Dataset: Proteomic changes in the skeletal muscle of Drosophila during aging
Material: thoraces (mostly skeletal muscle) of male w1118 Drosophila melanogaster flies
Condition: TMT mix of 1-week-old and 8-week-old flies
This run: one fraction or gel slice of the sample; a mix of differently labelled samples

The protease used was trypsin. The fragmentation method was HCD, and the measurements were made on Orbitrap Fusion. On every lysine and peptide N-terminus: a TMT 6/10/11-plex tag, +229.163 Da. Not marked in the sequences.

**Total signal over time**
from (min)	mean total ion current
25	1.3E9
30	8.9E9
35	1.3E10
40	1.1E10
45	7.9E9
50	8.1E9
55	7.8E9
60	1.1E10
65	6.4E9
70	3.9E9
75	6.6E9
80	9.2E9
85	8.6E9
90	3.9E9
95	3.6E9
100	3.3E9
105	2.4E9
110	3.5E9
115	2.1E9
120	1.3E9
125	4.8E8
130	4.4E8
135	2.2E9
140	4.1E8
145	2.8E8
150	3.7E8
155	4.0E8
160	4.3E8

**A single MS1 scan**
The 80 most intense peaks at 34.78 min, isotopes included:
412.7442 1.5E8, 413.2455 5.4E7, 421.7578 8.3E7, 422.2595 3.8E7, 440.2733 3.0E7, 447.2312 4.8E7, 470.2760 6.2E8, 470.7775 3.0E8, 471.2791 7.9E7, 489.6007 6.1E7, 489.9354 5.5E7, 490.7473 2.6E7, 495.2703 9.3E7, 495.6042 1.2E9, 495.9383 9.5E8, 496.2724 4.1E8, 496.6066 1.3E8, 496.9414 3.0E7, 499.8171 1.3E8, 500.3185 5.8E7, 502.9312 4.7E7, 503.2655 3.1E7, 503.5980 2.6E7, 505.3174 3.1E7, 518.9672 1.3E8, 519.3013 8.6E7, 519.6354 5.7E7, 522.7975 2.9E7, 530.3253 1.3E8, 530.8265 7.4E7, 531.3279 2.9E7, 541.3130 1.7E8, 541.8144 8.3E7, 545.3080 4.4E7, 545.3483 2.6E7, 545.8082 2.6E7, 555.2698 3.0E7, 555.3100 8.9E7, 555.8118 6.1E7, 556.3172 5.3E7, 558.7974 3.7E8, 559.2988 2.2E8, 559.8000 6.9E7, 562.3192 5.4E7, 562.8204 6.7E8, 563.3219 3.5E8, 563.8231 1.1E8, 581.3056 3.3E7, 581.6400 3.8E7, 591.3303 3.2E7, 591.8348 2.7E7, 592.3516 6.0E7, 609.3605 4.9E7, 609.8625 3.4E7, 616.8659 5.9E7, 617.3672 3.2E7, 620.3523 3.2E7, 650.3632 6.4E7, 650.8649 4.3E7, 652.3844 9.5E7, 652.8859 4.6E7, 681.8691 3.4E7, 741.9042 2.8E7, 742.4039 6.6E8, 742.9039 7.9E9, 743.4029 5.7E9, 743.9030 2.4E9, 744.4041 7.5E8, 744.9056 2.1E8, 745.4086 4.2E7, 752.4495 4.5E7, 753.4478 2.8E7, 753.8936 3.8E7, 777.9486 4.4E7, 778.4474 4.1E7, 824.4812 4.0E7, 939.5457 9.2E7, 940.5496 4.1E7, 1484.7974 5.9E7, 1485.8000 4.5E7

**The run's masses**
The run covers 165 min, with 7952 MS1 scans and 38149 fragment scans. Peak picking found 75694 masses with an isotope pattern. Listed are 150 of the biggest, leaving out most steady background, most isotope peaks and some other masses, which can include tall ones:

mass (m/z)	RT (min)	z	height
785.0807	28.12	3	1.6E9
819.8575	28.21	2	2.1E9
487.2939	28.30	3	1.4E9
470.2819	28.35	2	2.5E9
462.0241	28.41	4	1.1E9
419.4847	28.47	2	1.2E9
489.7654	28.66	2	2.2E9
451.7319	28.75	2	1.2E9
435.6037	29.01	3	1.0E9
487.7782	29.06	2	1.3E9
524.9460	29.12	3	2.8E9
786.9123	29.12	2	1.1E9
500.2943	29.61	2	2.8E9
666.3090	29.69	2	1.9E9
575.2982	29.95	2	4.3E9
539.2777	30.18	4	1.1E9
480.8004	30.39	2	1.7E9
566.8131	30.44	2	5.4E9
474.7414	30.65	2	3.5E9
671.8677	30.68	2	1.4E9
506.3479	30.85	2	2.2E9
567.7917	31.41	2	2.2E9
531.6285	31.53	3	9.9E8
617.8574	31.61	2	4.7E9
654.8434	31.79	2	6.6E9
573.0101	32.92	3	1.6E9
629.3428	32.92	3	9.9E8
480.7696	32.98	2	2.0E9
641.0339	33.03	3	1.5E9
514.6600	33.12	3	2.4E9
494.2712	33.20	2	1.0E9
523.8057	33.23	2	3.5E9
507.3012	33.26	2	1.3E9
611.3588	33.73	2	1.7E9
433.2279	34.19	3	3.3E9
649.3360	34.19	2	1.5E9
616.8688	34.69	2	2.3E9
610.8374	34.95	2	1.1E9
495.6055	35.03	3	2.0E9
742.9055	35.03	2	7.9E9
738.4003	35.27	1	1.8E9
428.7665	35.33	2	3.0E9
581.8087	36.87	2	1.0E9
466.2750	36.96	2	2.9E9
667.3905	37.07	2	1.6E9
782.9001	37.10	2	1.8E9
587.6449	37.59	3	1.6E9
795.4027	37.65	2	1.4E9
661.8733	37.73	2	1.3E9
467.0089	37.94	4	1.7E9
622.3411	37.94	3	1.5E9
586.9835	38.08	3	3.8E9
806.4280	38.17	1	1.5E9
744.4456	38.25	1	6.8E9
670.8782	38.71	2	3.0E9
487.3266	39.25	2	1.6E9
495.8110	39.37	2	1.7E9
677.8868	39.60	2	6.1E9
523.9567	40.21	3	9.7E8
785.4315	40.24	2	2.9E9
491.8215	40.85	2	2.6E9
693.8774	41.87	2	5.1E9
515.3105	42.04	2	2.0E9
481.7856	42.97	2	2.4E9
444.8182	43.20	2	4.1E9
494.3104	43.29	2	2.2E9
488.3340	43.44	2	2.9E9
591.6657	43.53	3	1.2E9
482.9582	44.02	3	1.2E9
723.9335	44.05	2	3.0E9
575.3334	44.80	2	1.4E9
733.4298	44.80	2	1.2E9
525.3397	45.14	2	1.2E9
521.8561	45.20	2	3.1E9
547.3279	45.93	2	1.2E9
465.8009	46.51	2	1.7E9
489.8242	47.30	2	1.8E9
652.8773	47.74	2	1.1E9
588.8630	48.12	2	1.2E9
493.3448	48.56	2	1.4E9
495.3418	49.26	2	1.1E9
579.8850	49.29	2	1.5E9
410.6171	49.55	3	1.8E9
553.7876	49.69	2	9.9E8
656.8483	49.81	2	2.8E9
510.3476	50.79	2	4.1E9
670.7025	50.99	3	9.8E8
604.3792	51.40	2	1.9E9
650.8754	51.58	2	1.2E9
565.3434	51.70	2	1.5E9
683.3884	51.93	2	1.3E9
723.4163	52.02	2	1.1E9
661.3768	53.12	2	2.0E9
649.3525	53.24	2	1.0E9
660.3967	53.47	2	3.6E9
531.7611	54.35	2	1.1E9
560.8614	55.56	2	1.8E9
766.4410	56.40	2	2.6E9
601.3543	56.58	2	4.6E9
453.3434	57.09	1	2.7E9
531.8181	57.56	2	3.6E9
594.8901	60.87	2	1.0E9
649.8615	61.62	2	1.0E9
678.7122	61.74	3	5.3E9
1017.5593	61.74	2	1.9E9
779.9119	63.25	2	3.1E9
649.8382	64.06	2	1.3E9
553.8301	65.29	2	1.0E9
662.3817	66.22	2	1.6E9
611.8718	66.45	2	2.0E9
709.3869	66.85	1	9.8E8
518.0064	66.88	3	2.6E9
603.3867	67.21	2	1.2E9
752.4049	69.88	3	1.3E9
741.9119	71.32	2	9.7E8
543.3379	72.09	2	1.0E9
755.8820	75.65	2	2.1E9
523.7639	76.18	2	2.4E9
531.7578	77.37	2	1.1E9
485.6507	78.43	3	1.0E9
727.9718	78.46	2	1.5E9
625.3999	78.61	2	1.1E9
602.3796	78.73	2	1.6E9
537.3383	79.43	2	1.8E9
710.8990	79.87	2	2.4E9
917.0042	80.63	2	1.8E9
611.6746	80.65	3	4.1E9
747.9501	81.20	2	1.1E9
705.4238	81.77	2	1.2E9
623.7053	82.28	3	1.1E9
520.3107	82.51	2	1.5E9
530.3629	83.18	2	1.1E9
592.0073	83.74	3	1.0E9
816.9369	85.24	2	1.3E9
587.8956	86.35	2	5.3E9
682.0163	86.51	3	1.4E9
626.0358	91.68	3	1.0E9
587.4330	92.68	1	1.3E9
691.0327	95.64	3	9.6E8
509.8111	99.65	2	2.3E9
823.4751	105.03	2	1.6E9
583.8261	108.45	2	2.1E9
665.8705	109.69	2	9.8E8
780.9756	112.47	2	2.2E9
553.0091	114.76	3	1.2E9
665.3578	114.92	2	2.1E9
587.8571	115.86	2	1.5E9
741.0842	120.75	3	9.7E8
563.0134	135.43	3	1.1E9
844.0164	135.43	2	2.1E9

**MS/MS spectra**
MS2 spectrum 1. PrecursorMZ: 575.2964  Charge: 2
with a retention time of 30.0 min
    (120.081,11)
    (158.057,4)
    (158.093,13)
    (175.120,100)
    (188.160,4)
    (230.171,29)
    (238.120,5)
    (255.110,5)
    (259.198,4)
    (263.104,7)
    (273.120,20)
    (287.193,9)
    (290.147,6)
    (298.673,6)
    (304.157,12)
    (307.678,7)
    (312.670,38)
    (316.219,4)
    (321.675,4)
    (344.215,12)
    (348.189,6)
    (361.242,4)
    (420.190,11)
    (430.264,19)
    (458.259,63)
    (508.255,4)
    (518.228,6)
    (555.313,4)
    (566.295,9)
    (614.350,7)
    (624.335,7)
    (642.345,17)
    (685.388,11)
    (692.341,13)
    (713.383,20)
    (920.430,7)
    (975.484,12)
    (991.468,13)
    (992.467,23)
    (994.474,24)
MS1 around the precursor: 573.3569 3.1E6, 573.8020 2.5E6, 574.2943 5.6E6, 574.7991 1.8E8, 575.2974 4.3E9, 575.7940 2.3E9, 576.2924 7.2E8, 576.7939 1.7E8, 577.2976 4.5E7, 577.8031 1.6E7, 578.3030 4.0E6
Annotated peaks:
175.120  y1
290.147  y2
508.255  y4
692.341  y6
287.193  b1
344.215  b2
458.259  b3
555.313  b4
642.345  b5
713.383  b6
975.484  b8
158.093  y1-NH3
273.120  y2-NH3
420.190  y3-NH3
624.335  b5-H2O
259.198  a1
316.219  a2
430.264  a3
614.350  a5
685.388  a6
566.295  prec-H2O 2+
263.104  internal FD
518.228  internal PSAFD
120.081  F immonium
230.171  intact tag
Rank 1: GGNPSAFDR
Confidence: firm, 99%
Source protein: ATP-dependent 6-phosphofructokinase (Pfk, P52034)

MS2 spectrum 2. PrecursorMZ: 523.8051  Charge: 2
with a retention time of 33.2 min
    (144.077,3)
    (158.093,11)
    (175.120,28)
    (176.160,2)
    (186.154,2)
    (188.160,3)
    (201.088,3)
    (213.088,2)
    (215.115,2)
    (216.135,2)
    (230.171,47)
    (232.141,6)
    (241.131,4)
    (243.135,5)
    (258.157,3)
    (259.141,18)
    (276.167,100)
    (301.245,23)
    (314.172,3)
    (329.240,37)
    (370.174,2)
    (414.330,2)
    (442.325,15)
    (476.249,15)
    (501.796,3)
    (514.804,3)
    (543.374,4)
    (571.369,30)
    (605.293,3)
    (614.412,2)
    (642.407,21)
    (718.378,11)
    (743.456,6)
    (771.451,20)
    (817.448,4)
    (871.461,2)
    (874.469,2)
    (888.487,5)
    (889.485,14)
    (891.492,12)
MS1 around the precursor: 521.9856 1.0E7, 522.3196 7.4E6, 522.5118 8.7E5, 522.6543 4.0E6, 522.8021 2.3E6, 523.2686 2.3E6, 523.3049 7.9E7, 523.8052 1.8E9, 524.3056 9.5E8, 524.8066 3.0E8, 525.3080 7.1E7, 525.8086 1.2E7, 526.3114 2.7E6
Annotated peaks:
175.120  y1
276.167  y2
476.249  y4
605.293  y5
718.378  y6
329.240  b1
442.325  b2
571.369  b3
642.407  b4
771.451  b5
158.093  y1-NH3
258.157  y2-H2O
259.141  y2-NH3
301.245  a1
414.330  a2
543.374  a3
614.412  a4
743.456  a5
514.804  prec-H2O 2+
201.088  internal EA
243.135  internal IE
314.172  internal IEA
230.171  intact tag
Rank 1: VIEAETR
Confidence: good, 90%
Next best: VLEAETR - speculative, 10%
Source protein: Paramyosin, short form (Prm, P35416) (or a close relative)

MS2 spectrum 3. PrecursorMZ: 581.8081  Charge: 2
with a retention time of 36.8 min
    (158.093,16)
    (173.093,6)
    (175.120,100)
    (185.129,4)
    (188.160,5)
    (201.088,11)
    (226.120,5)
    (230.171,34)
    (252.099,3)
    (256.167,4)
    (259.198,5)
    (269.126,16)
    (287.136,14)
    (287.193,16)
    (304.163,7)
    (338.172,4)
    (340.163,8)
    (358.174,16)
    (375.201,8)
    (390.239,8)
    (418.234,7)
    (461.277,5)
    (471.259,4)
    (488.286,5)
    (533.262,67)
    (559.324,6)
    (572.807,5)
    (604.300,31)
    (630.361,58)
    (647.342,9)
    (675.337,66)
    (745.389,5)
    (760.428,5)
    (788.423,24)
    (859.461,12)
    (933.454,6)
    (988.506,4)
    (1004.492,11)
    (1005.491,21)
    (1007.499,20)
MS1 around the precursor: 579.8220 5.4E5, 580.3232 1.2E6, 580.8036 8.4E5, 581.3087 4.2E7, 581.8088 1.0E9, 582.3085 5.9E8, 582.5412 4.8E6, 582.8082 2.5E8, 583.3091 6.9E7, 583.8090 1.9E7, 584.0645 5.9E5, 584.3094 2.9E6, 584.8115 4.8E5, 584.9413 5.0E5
Annotated peaks:
175.120  y1
304.163  y2
375.201  y3
488.286  y4
559.324  y5
630.361  y6
745.389  y7
287.193  b1
418.234  b2
533.262  b3
604.300  b4
675.337  b5
788.423  b6
859.461  b7
988.506  b8
158.093  y1-NH3
287.136  y2-NH3
358.174  y3-NH3
471.259  y4-NH3
259.198  a1
390.239  a2
647.342  a5
760.428  a6
572.807  prec-H2O 2+
173.093  internal AE-CO
185.129  internal AL
201.088  internal AE
256.167  internal AAL
230.171  intact tag
Rank 1: GMDAALAER
Confidence: firm, 99%
Source protein: MICOS complex subunit Mic60 (Mitofilin, P91928)

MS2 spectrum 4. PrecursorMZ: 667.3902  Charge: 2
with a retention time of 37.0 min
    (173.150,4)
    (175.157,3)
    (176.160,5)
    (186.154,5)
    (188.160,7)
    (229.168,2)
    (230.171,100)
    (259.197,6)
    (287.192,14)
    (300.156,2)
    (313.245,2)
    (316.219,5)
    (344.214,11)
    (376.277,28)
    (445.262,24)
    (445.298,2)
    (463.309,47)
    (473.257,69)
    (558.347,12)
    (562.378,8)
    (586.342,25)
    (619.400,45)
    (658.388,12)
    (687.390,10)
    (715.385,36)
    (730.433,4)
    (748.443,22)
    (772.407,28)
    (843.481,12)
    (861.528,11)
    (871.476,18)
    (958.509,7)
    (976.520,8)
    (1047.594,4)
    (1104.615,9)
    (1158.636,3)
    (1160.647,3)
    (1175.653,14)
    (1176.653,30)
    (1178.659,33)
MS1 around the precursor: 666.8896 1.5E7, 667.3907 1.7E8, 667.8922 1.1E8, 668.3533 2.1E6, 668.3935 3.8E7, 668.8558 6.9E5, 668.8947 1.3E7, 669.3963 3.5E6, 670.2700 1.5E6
Annotated peaks:
376.277  y1
463.309  y2
562.378  y3
619.400  y4
748.443  y5
861.528  y6
1047.594  y8
287.192  b1
344.214  b2
473.257  b3
586.342  b4
715.385  b5
772.407  b6
871.476  b7
958.509  b8
445.298  y2-H2O
730.433  y5-H2O
259.197  a1
316.219  a2
445.262  a3
558.347  a4
687.390  a5
843.481  a7
658.388  prec-H2O 2+
300.156  internal GEI
230.171  intact tag
Rank 1: GGEIEGVSK
Confidence: firm, 99%
Source protein: Protein Obscurin (Obsc, A8DYP0)

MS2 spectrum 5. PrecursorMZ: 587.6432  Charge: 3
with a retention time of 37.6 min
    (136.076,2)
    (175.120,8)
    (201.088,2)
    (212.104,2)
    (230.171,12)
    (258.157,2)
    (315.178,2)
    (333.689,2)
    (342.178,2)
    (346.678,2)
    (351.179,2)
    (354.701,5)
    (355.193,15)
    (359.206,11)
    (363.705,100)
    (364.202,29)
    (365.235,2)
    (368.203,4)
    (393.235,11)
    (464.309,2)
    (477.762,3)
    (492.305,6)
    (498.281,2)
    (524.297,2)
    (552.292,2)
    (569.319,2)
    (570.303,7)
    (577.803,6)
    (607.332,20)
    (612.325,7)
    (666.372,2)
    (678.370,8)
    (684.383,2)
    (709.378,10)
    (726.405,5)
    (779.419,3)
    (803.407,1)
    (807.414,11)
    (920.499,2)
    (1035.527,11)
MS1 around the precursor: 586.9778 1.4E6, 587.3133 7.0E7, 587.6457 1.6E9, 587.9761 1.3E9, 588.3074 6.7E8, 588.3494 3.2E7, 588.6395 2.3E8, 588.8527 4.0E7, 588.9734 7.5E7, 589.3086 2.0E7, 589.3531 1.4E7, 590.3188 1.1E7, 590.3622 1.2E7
Annotated peaks:
175.120  y1
359.206  y3
258.157  y4 2+
315.178  y5 2+
726.405  y6
363.705  y6 2+
477.762  y8 2+
577.803  y10 2+
393.235  b1
492.305  b2
607.332  b3
678.370  b4
807.414  b5
920.499  b6
1035.527  b7
342.178  y3-NH3
498.281  y4-NH3
612.325  y5-NH3
709.378  y6-NH3
354.701  y6-H2O 2+
355.193  y6-NH3 2+
464.309  a2
779.419  a5
201.088  internal AE
212.104  internal PN
368.203  internal PNR
552.292  internal PNRPS
136.076  Y immonium
230.171  intact tag
Rank 1: YVDAELDPNRPSR
Confidence: firm, 99%
Source protein: Uncharacterized protein CG45076 (CG45076, C0HK92)

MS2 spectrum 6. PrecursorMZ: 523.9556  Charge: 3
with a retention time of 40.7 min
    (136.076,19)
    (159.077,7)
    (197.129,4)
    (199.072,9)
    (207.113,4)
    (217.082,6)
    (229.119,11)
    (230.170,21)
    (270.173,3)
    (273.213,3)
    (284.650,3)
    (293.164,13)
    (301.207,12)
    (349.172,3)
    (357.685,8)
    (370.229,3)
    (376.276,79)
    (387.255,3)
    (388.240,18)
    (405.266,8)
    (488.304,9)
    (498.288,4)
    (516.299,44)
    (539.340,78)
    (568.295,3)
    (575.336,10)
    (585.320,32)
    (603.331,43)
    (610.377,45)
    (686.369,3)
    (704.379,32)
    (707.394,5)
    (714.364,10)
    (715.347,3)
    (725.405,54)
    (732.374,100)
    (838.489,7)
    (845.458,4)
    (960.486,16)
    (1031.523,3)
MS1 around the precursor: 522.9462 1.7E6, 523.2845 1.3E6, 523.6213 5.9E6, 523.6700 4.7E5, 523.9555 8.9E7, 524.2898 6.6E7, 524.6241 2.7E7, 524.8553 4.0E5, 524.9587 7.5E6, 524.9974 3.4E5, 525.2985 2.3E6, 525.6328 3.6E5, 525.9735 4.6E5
Annotated peaks:
376.276  y1
539.340  y2
270.173  y2 2+
610.377  y3
725.405  y4
838.489  y5
301.207  b1
388.240  b2
516.299  b3
603.331  b4
732.374  b5
845.458  b6
960.486  b7
1031.523  b8
707.394  y4-H2O
370.229  b2-H2O
498.288  b3-H2O
585.320  b4-H2O
714.364  b5-H2O
715.347  b5-NH3
273.213  a1
488.304  a3
575.336  a4
704.379  a5
199.072  internal SE-H2O
217.082  internal SE
229.119  internal ID
136.076  Y immonium
230.170  intact tag
Rank 1: ASQSEIDAYK
Confidence: firm, 99%
Source protein: ATP synthase subunit d, mitochondrial (ATPsynD, Q24251)

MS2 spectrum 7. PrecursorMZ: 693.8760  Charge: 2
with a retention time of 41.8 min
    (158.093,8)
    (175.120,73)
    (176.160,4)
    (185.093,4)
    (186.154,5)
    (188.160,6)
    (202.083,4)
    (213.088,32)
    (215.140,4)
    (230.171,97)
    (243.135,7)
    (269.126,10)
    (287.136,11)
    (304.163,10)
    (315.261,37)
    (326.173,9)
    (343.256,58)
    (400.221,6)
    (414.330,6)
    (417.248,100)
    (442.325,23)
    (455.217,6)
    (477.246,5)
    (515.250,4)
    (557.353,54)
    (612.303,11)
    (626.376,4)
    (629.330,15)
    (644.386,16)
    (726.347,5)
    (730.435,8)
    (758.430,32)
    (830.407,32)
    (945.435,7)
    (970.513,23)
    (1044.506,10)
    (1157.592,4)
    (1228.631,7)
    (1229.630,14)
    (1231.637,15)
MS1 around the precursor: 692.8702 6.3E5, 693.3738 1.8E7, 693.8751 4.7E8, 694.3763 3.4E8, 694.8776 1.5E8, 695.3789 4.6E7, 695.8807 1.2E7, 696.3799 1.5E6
Annotated peaks:
175.120  y1
304.163  y2
417.248  y3
629.330  y5
830.407  y7
945.435  y8
1044.506  y9
343.256  b1
442.325  b2
557.353  b3
644.386  b4
758.430  b5
970.513  b7
158.093  y1-NH3
287.136  y2-NH3
400.221  y3-NH3
515.250  y4-NH3
612.303  y5-NH3
726.347  y6-NH3
626.376  b4-H2O
315.261  a1
414.330  a2
730.435  a5
185.093  internal PD-CO
202.083  internal SN
213.088  internal PD
215.140  internal IE-CO
243.135  internal IE
326.173  internal PDI
455.217  internal PDIE
230.171  intact tag
Rank 1: LVDSNPDIER
Confidence: firm, 99%
Source protein: ATP synthase-coupling factor 6, mitochondrial (ATPsynCF6, Q24407)

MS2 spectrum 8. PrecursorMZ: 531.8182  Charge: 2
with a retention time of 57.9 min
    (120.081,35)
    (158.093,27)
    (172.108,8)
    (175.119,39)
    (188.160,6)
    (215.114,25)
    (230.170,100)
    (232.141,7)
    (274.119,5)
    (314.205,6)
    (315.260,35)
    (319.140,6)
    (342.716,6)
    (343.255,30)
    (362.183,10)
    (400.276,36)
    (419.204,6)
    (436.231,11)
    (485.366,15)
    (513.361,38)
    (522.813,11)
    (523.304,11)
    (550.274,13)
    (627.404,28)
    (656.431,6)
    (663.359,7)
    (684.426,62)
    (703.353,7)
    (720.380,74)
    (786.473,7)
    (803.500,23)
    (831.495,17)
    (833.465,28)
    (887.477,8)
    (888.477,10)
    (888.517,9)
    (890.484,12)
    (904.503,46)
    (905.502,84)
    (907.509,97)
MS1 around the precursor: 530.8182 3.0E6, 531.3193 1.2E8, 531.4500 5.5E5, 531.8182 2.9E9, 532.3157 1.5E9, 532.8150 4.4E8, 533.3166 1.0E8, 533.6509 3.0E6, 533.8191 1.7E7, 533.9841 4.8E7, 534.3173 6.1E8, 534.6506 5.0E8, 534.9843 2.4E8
Annotated peaks:
175.119  y1
232.141  y2
436.231  y4
550.274  y5
663.359  y6
720.380  y7
343.255  b1
400.276  b2
513.361  b3
627.404  b4
684.426  b5
831.495  b6
888.517  b7
158.093  y1-NH3
215.114  y2-NH3
362.183  y3-NH3
419.204  y4-NH3
703.353  y7-NH3
315.260  a1
485.366  a3
656.431  a5
803.500  a6
522.813  prec-H2O 2+
523.304  prec-NH3 2+
319.140  internal NGF
120.081  F immonium
230.170  intact tag
Rank 1: IGINGFGR
Confidence: firm, 99%
Source protein: Glyceraldehyde-3-phosphate dehydrogenase 1 (Gapdh1, P07486) (or a close relative)

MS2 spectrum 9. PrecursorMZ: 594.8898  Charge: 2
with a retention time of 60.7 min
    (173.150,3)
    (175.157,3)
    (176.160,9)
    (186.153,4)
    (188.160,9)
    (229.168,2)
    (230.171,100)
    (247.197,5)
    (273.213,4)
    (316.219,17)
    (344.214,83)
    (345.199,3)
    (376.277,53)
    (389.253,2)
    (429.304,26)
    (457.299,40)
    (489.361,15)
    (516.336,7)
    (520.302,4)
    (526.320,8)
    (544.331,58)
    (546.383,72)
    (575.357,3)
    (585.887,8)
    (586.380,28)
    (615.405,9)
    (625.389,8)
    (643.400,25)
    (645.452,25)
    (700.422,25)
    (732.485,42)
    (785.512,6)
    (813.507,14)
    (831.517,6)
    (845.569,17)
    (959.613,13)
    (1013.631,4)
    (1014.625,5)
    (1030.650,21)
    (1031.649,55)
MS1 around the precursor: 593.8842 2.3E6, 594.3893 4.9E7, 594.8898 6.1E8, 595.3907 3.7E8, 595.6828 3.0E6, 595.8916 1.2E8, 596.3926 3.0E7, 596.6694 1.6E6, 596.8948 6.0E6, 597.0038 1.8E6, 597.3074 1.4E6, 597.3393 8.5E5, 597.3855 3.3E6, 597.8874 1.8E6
Annotated peaks:
376.277  y1
489.361  y2
546.383  y3
645.452  y4
732.485  y5
845.569  y6
344.214  b1
457.299  b2
544.331  b3
643.400  b4
700.422  b5
813.507  b6
526.320  b3-H2O
625.389  b4-H2O
316.219  a1
429.304  a2
516.336  a3
615.405  a4
785.512  a6
585.887  prec-H2O 2+
586.380  prec-NH3 2+
230.171  intact tag
Rank 1: NLSVGLK
Confidence: firm, 99%
Source protein: Delta-1-pyrroline-5-carboxylate synthase (P5CS, Q9VNW6)

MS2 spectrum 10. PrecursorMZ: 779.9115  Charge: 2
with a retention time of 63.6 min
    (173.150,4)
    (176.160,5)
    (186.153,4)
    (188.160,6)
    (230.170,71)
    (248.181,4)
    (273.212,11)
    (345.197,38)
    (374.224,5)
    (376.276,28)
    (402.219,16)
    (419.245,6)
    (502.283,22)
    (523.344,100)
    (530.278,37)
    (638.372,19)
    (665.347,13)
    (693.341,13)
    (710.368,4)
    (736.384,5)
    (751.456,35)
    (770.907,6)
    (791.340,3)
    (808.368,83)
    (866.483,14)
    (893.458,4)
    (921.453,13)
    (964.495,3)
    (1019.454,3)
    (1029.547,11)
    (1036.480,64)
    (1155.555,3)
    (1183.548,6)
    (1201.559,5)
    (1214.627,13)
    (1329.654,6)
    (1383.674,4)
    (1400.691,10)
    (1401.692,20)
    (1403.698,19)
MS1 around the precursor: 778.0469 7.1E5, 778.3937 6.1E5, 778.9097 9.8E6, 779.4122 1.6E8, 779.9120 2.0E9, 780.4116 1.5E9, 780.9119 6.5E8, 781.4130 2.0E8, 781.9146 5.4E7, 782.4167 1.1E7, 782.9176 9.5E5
Annotated peaks:
376.276  y1
523.344  y2
638.372  y3
751.456  y4
866.483  y5
1029.547  y6
1214.627  y8
345.197  b1
402.219  b2
530.278  b3
693.341  b4
808.368  b5
921.453  b6
1036.480  b7
1183.548  b8
791.340  b5-NH3
1019.454  b7-NH3
374.224  a2
502.283  a3
665.347  a4
893.458  a6
1155.555  a8
770.907  prec-H2O 2+
230.170  intact tag
Rank 1: DGQYDLDFK
Confidence: firm, 99%
Source protein: Enolase (Eno, P15007)

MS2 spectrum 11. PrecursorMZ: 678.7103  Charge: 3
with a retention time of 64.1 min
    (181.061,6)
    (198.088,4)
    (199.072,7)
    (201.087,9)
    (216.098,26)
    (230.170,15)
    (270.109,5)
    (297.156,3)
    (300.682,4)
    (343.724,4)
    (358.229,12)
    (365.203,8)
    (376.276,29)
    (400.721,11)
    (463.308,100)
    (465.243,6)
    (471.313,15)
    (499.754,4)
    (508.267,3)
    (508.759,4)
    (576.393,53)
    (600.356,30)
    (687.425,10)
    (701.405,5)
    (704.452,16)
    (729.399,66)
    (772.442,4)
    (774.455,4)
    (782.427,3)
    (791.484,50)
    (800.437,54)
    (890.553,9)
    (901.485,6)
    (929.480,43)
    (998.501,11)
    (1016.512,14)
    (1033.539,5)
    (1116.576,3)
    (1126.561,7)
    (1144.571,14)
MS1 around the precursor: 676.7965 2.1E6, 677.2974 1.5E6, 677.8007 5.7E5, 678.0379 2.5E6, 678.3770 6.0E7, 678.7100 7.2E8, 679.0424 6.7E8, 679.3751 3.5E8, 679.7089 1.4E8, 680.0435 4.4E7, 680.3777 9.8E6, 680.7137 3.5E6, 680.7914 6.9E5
Annotated peaks:
376.276  y1
463.308  y2
576.393  y3
704.452  y4
791.484  y5
890.553  y6
358.229  b1
471.313  b2
600.356  b3
729.399  b4
800.437  b5
929.480  b6
1016.512  b7
1144.571  b8
687.425  y4-NH3
343.724  y4-H2O 2+
774.455  y5-NH3
782.427  b5-H2O
998.501  b7-H2O
1126.561  b8-H2O
701.405  a4
772.442  a5
901.485  a6
1116.576  a8
198.088  internal SQ-H2O
201.087  internal EA
216.098  internal SQ
230.170  intact tag
Rank 1: QLEEAESQVSQLSK
Confidence: firm, 99%
Source protein: Myosin heavy chain, muscle (Mhc, P05661)

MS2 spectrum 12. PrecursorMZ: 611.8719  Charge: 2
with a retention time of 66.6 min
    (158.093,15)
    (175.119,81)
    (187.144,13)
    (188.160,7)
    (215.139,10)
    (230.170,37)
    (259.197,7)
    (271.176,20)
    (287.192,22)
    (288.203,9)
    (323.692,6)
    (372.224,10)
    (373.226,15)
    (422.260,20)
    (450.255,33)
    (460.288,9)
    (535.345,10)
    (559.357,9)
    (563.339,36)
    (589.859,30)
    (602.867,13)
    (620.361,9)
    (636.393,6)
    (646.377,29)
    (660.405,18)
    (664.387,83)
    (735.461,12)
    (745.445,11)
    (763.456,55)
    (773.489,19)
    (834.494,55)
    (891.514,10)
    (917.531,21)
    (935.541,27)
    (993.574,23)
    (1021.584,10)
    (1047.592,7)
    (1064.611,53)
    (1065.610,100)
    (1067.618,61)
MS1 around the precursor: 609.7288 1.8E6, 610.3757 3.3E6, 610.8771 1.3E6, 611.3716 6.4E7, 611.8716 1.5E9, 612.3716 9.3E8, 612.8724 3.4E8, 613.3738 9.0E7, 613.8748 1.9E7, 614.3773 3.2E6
Annotated peaks:
175.119  y1
288.203  y2
460.288  y4
559.357  y5
660.405  y6
773.489  y7
287.192  b1
450.255  b2
563.339  b3
664.387  b4
763.456  b5
834.494  b6
935.541  b7
158.093  y1-NH3
271.176  y2-NH3
372.224  y3-NH3
646.377  b4-H2O
745.445  b5-H2O
917.531  b7-H2O
259.197  a1
422.260  a2
535.345  a3
636.393  a4
735.461  a5
602.867  prec-H2O 2+
187.144  internal LT-CO
215.139  internal LT
230.170  intact tag
Rank 1: GYLTVATLR
Confidence: firm, 99%
Source protein: RH03361p (TpnC4, Q8SZM6)

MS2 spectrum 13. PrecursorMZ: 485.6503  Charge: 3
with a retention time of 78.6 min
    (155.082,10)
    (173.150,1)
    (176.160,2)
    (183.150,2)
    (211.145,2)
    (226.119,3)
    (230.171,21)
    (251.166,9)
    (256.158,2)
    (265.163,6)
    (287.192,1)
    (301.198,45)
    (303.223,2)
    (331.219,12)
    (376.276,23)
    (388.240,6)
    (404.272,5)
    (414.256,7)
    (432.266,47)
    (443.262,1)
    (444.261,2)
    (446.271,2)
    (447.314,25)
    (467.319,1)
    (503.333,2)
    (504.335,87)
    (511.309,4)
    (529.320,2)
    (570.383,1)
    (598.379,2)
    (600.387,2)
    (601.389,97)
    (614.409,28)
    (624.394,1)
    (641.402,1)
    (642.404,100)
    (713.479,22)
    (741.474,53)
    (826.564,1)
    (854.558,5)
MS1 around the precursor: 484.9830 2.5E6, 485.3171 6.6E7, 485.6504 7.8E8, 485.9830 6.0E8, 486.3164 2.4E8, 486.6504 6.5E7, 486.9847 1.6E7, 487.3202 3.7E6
Annotated peaks:
376.276  y1
447.314  y2
504.335  y3
601.389  y4
301.198  y4 2+
331.219  b1
432.266  b2
529.320  b3
642.404  b4
741.474  b5
854.558  b6
414.256  b2-H2O
511.309  b3-H2O
624.394  b4-H2O
303.223  a1
404.272  a2
614.409  a4
713.479  a5
826.564  a6
155.082  internal PG
183.150  internal PL-CO
211.145  internal PL
226.119  internal PGA
230.171  intact tag
Rank 1: TTPLVLPGAK
Confidence: firm, 99%
Source protein: Z band alternatively spliced PDZ-motif protein 66, isoform E (Zasp66, Q8IQB4)

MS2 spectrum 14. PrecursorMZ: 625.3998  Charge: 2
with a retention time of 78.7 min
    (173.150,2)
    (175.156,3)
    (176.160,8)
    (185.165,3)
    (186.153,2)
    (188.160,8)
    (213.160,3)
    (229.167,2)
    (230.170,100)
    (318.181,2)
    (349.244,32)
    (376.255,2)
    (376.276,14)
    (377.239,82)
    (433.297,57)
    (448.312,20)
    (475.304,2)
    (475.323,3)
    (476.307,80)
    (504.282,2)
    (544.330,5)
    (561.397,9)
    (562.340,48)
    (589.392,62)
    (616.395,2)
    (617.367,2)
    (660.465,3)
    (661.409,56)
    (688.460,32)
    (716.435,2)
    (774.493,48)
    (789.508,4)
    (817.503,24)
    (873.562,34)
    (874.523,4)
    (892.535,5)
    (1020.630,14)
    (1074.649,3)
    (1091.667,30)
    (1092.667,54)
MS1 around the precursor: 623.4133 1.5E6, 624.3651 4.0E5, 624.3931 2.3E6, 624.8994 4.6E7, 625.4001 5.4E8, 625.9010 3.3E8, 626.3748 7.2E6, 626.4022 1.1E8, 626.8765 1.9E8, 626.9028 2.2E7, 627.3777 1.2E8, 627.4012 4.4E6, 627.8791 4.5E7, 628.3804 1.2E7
Annotated peaks:
376.276  y1
433.297  y2
562.340  y3
661.409  y4
774.493  y5
873.562  y6
377.239  b1
476.307  b2
589.392  b3
688.460  b4
817.503  b5
874.523  b6
544.330  y3-H2O
349.244  a1
448.312  a2
561.397  a3
660.465  a4
789.508  a5
616.395  prec-H2O 2+
185.165  internal VI-CO
213.160  internal VI
230.170  intact tag
Rank 1: FVIVEGK
Confidence: firm, 99%
Source protein: Protein lethal(2)essential for life (l(2)efl, P82147)

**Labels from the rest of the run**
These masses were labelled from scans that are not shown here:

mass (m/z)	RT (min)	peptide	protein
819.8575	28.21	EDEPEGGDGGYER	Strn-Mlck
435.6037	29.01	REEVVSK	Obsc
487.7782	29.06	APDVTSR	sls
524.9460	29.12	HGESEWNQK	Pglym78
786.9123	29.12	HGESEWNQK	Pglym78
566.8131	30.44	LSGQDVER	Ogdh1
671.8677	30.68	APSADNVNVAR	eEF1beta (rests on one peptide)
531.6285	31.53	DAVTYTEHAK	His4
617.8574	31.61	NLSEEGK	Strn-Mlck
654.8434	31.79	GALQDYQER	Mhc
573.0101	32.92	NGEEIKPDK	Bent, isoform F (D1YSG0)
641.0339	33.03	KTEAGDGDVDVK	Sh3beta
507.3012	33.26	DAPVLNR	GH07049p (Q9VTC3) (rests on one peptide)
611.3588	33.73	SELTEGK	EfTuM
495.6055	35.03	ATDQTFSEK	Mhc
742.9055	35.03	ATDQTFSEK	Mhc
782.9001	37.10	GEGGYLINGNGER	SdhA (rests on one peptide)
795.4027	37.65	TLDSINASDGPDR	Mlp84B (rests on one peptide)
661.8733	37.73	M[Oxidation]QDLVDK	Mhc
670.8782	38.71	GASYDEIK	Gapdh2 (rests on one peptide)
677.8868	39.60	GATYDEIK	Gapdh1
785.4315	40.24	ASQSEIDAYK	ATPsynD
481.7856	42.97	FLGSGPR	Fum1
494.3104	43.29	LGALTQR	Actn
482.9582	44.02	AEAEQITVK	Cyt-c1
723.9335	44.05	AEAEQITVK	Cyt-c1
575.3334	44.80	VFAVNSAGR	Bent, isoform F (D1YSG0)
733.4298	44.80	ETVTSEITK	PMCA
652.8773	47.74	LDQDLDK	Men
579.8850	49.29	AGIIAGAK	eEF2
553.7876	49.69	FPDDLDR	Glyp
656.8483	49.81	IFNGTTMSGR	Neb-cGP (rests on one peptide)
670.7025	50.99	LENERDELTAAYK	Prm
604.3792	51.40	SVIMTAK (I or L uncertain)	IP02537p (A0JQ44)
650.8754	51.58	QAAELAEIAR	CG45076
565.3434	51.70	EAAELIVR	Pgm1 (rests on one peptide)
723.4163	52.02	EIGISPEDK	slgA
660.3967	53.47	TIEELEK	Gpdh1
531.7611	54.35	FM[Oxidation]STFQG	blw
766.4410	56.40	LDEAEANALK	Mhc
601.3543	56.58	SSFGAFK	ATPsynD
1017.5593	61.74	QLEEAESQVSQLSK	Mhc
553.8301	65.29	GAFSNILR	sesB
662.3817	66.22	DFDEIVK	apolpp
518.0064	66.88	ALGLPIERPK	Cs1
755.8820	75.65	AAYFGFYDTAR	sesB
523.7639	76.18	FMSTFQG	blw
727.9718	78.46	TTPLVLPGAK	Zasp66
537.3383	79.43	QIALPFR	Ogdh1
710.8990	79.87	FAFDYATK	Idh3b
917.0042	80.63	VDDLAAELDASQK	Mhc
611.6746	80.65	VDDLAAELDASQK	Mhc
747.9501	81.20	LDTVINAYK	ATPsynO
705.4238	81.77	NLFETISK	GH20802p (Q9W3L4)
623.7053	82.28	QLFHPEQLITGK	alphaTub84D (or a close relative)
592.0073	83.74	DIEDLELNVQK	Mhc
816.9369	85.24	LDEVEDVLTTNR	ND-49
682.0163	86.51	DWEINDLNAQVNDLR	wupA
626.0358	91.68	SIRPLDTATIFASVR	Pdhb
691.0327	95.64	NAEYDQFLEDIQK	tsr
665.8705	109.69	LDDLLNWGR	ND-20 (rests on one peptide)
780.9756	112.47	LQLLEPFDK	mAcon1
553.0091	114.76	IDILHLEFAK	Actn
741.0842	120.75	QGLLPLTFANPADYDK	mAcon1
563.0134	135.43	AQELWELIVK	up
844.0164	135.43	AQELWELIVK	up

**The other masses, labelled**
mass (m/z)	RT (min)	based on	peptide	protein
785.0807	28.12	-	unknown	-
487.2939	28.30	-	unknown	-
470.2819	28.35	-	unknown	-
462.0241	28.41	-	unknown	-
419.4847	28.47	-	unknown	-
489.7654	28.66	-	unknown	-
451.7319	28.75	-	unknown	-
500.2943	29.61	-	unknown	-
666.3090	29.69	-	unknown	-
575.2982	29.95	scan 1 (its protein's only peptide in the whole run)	GGNPSAFDR	Pfk (rests on one peptide)
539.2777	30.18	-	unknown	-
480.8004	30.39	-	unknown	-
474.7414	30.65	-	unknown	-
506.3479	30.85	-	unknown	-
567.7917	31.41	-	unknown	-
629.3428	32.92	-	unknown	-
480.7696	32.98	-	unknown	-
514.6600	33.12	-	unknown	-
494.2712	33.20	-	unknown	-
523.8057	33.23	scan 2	VIEAETR	Prm (or a close relative)
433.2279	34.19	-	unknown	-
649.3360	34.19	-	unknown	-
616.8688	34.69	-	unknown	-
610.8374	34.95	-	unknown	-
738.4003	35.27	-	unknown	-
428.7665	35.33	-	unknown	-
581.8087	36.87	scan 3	GMDAALAER	Mitofilin
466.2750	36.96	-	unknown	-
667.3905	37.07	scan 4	GGEIEGVSK	Obsc
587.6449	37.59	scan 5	YVDAELDPNRPSR	CG45076
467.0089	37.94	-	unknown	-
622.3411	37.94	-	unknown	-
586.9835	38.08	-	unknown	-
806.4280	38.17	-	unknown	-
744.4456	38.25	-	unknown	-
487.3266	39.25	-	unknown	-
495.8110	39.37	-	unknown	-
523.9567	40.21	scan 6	ASQSEIDAYK	ATPsynD
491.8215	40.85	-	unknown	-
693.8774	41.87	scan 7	LVDSNPDIER	ATPsynCF6
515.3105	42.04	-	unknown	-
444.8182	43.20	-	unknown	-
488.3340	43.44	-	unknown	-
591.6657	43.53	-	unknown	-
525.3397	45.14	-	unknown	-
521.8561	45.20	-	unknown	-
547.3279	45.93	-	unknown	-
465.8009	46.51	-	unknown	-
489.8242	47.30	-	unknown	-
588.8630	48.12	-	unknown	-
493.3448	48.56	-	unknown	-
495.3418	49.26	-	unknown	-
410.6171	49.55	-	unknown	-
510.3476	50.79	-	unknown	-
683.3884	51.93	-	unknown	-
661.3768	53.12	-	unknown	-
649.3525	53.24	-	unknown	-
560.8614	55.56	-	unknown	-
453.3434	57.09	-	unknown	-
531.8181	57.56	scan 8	IGINGFGR	Gapdh1 (or a close relative)
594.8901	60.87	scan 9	NLSVGLK	P5CS
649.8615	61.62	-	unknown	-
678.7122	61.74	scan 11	QLEEAESQVSQLSK	Mhc
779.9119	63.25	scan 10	DGQYDLDFK	Eno
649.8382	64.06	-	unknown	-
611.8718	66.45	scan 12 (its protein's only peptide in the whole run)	GYLTVATLR	TpnC4 (rests on one peptide)
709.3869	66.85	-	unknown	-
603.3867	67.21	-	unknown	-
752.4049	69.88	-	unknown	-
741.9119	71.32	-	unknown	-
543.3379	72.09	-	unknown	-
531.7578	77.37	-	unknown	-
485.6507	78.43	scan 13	TTPLVLPGAK	Zasp66
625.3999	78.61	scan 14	FVIVEGK	l(2)efl
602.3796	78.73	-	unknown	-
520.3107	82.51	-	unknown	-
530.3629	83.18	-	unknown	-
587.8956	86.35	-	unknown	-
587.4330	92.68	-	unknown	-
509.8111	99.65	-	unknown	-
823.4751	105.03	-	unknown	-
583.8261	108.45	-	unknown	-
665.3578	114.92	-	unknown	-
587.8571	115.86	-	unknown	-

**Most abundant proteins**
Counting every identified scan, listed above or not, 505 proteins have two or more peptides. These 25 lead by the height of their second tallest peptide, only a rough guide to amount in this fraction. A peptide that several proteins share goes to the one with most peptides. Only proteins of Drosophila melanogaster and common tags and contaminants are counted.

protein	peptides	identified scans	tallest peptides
Myosin heavy chain, muscle (Mhc, P05661)	45	222	7.9E9 6.6E9 5.3E9
Glyceraldehyde-3-phosphate dehydrogenase 1 (Gapdh1, P07486)	4	25	6.1E9 3.6E9 4.8E7
ATP synthase subunit d, mitochondrial (ATPsynD, Q24251)	3	31	4.6E9 2.9E9 5.4E6
Stretchin-Mlck, isoform R (Strn-Mlck, A1ZA73)	11	19	4.7E9 2.1E9 9.0E7
2-oxoglutarate dehydrogenase, mitochondrial (Ogdh1, A8JNU6)	6	10	5.4E9 1.8E9 1.2E7
Bent, isoform F (bt, D1YSG0)	27	86	1.6E9 1.4E9 9.6E8
Alpha-actinin, sarcomeric (Actn, P18091)	7	25	2.2E9 1.2E9 6.4E7
Uncharacterized protein CG45076 (CG45076, C0HK92)	2	6	1.6E9 1.2E9
Protein Obscurin (Obsc, A8DYP0)	12	49	1.6E9 1.0E9 6.0E8
ADP,ATP carrier protein (sesB, Q26365)	5	32	2.1E9 1.0E9 1.9E7
Aconitate hydratase, mitochondrial (mAcon1, Q9VIE8)	9	64	2.2E9 9.7E8 2.9E8
Delta-1-pyrroline-5-carboxylate synthase (P5CS, Q9VNW6)	7	25	1.0E9 9.3E8 9.3E8
Proline dehydrogenase 1, mitochondrial (slgA, Q04499)	5	17	1.1E9 8.2E8 1.0E8
ATP synthase subunit O, mitochondrial (ATPsynO, Q24439)	5	17	1.1E9 7.9E8 1.6E7
Apolipophorins (apolpp, Q9V496)	16	37	1.6E9 7.4E8 3.3E8
Paramyosin, short form (Prm, P35416)	13	49	3.5E9 7.3E8 4.1E8
Isocitric dehydrogenase subunit beta (Idh3b, Q9VD58)	3	13	2.4E9 6.1E8 3.9E6
Very long-chain specific acyl-CoA dehydrogenase, mitochondrial (CG7461-RB, C9QPI7)	2	11	6.9E8 5.8E8
Titin (sls, Q9I7U4)	26	79	1.3E9 4.3E8 3.7E8
Annexin B10 (AnxB10, P22465)	2	9	4.5E8 4.3E8
MICOS complex subunit Mic60 (Mitofilin, P91928)	3	19	1.0E9 4.0E8 5.6E7
Histone H4 (His4, P84040)	2	130	9.9E8 3.8E8
Calcium-transporting ATPase (PMCA, Q59DP9)	4	8	1.2E9 3.5E8 2.6E7
Laminin subunit gamma-1 (LanB2, P15215)	5	16	3.8E8 3.4E8 1.7E8
Probable citrate synthase, mitochondrial (Cs1, Q9W401)	6	135	2.6E9 3.1E8 2.0E7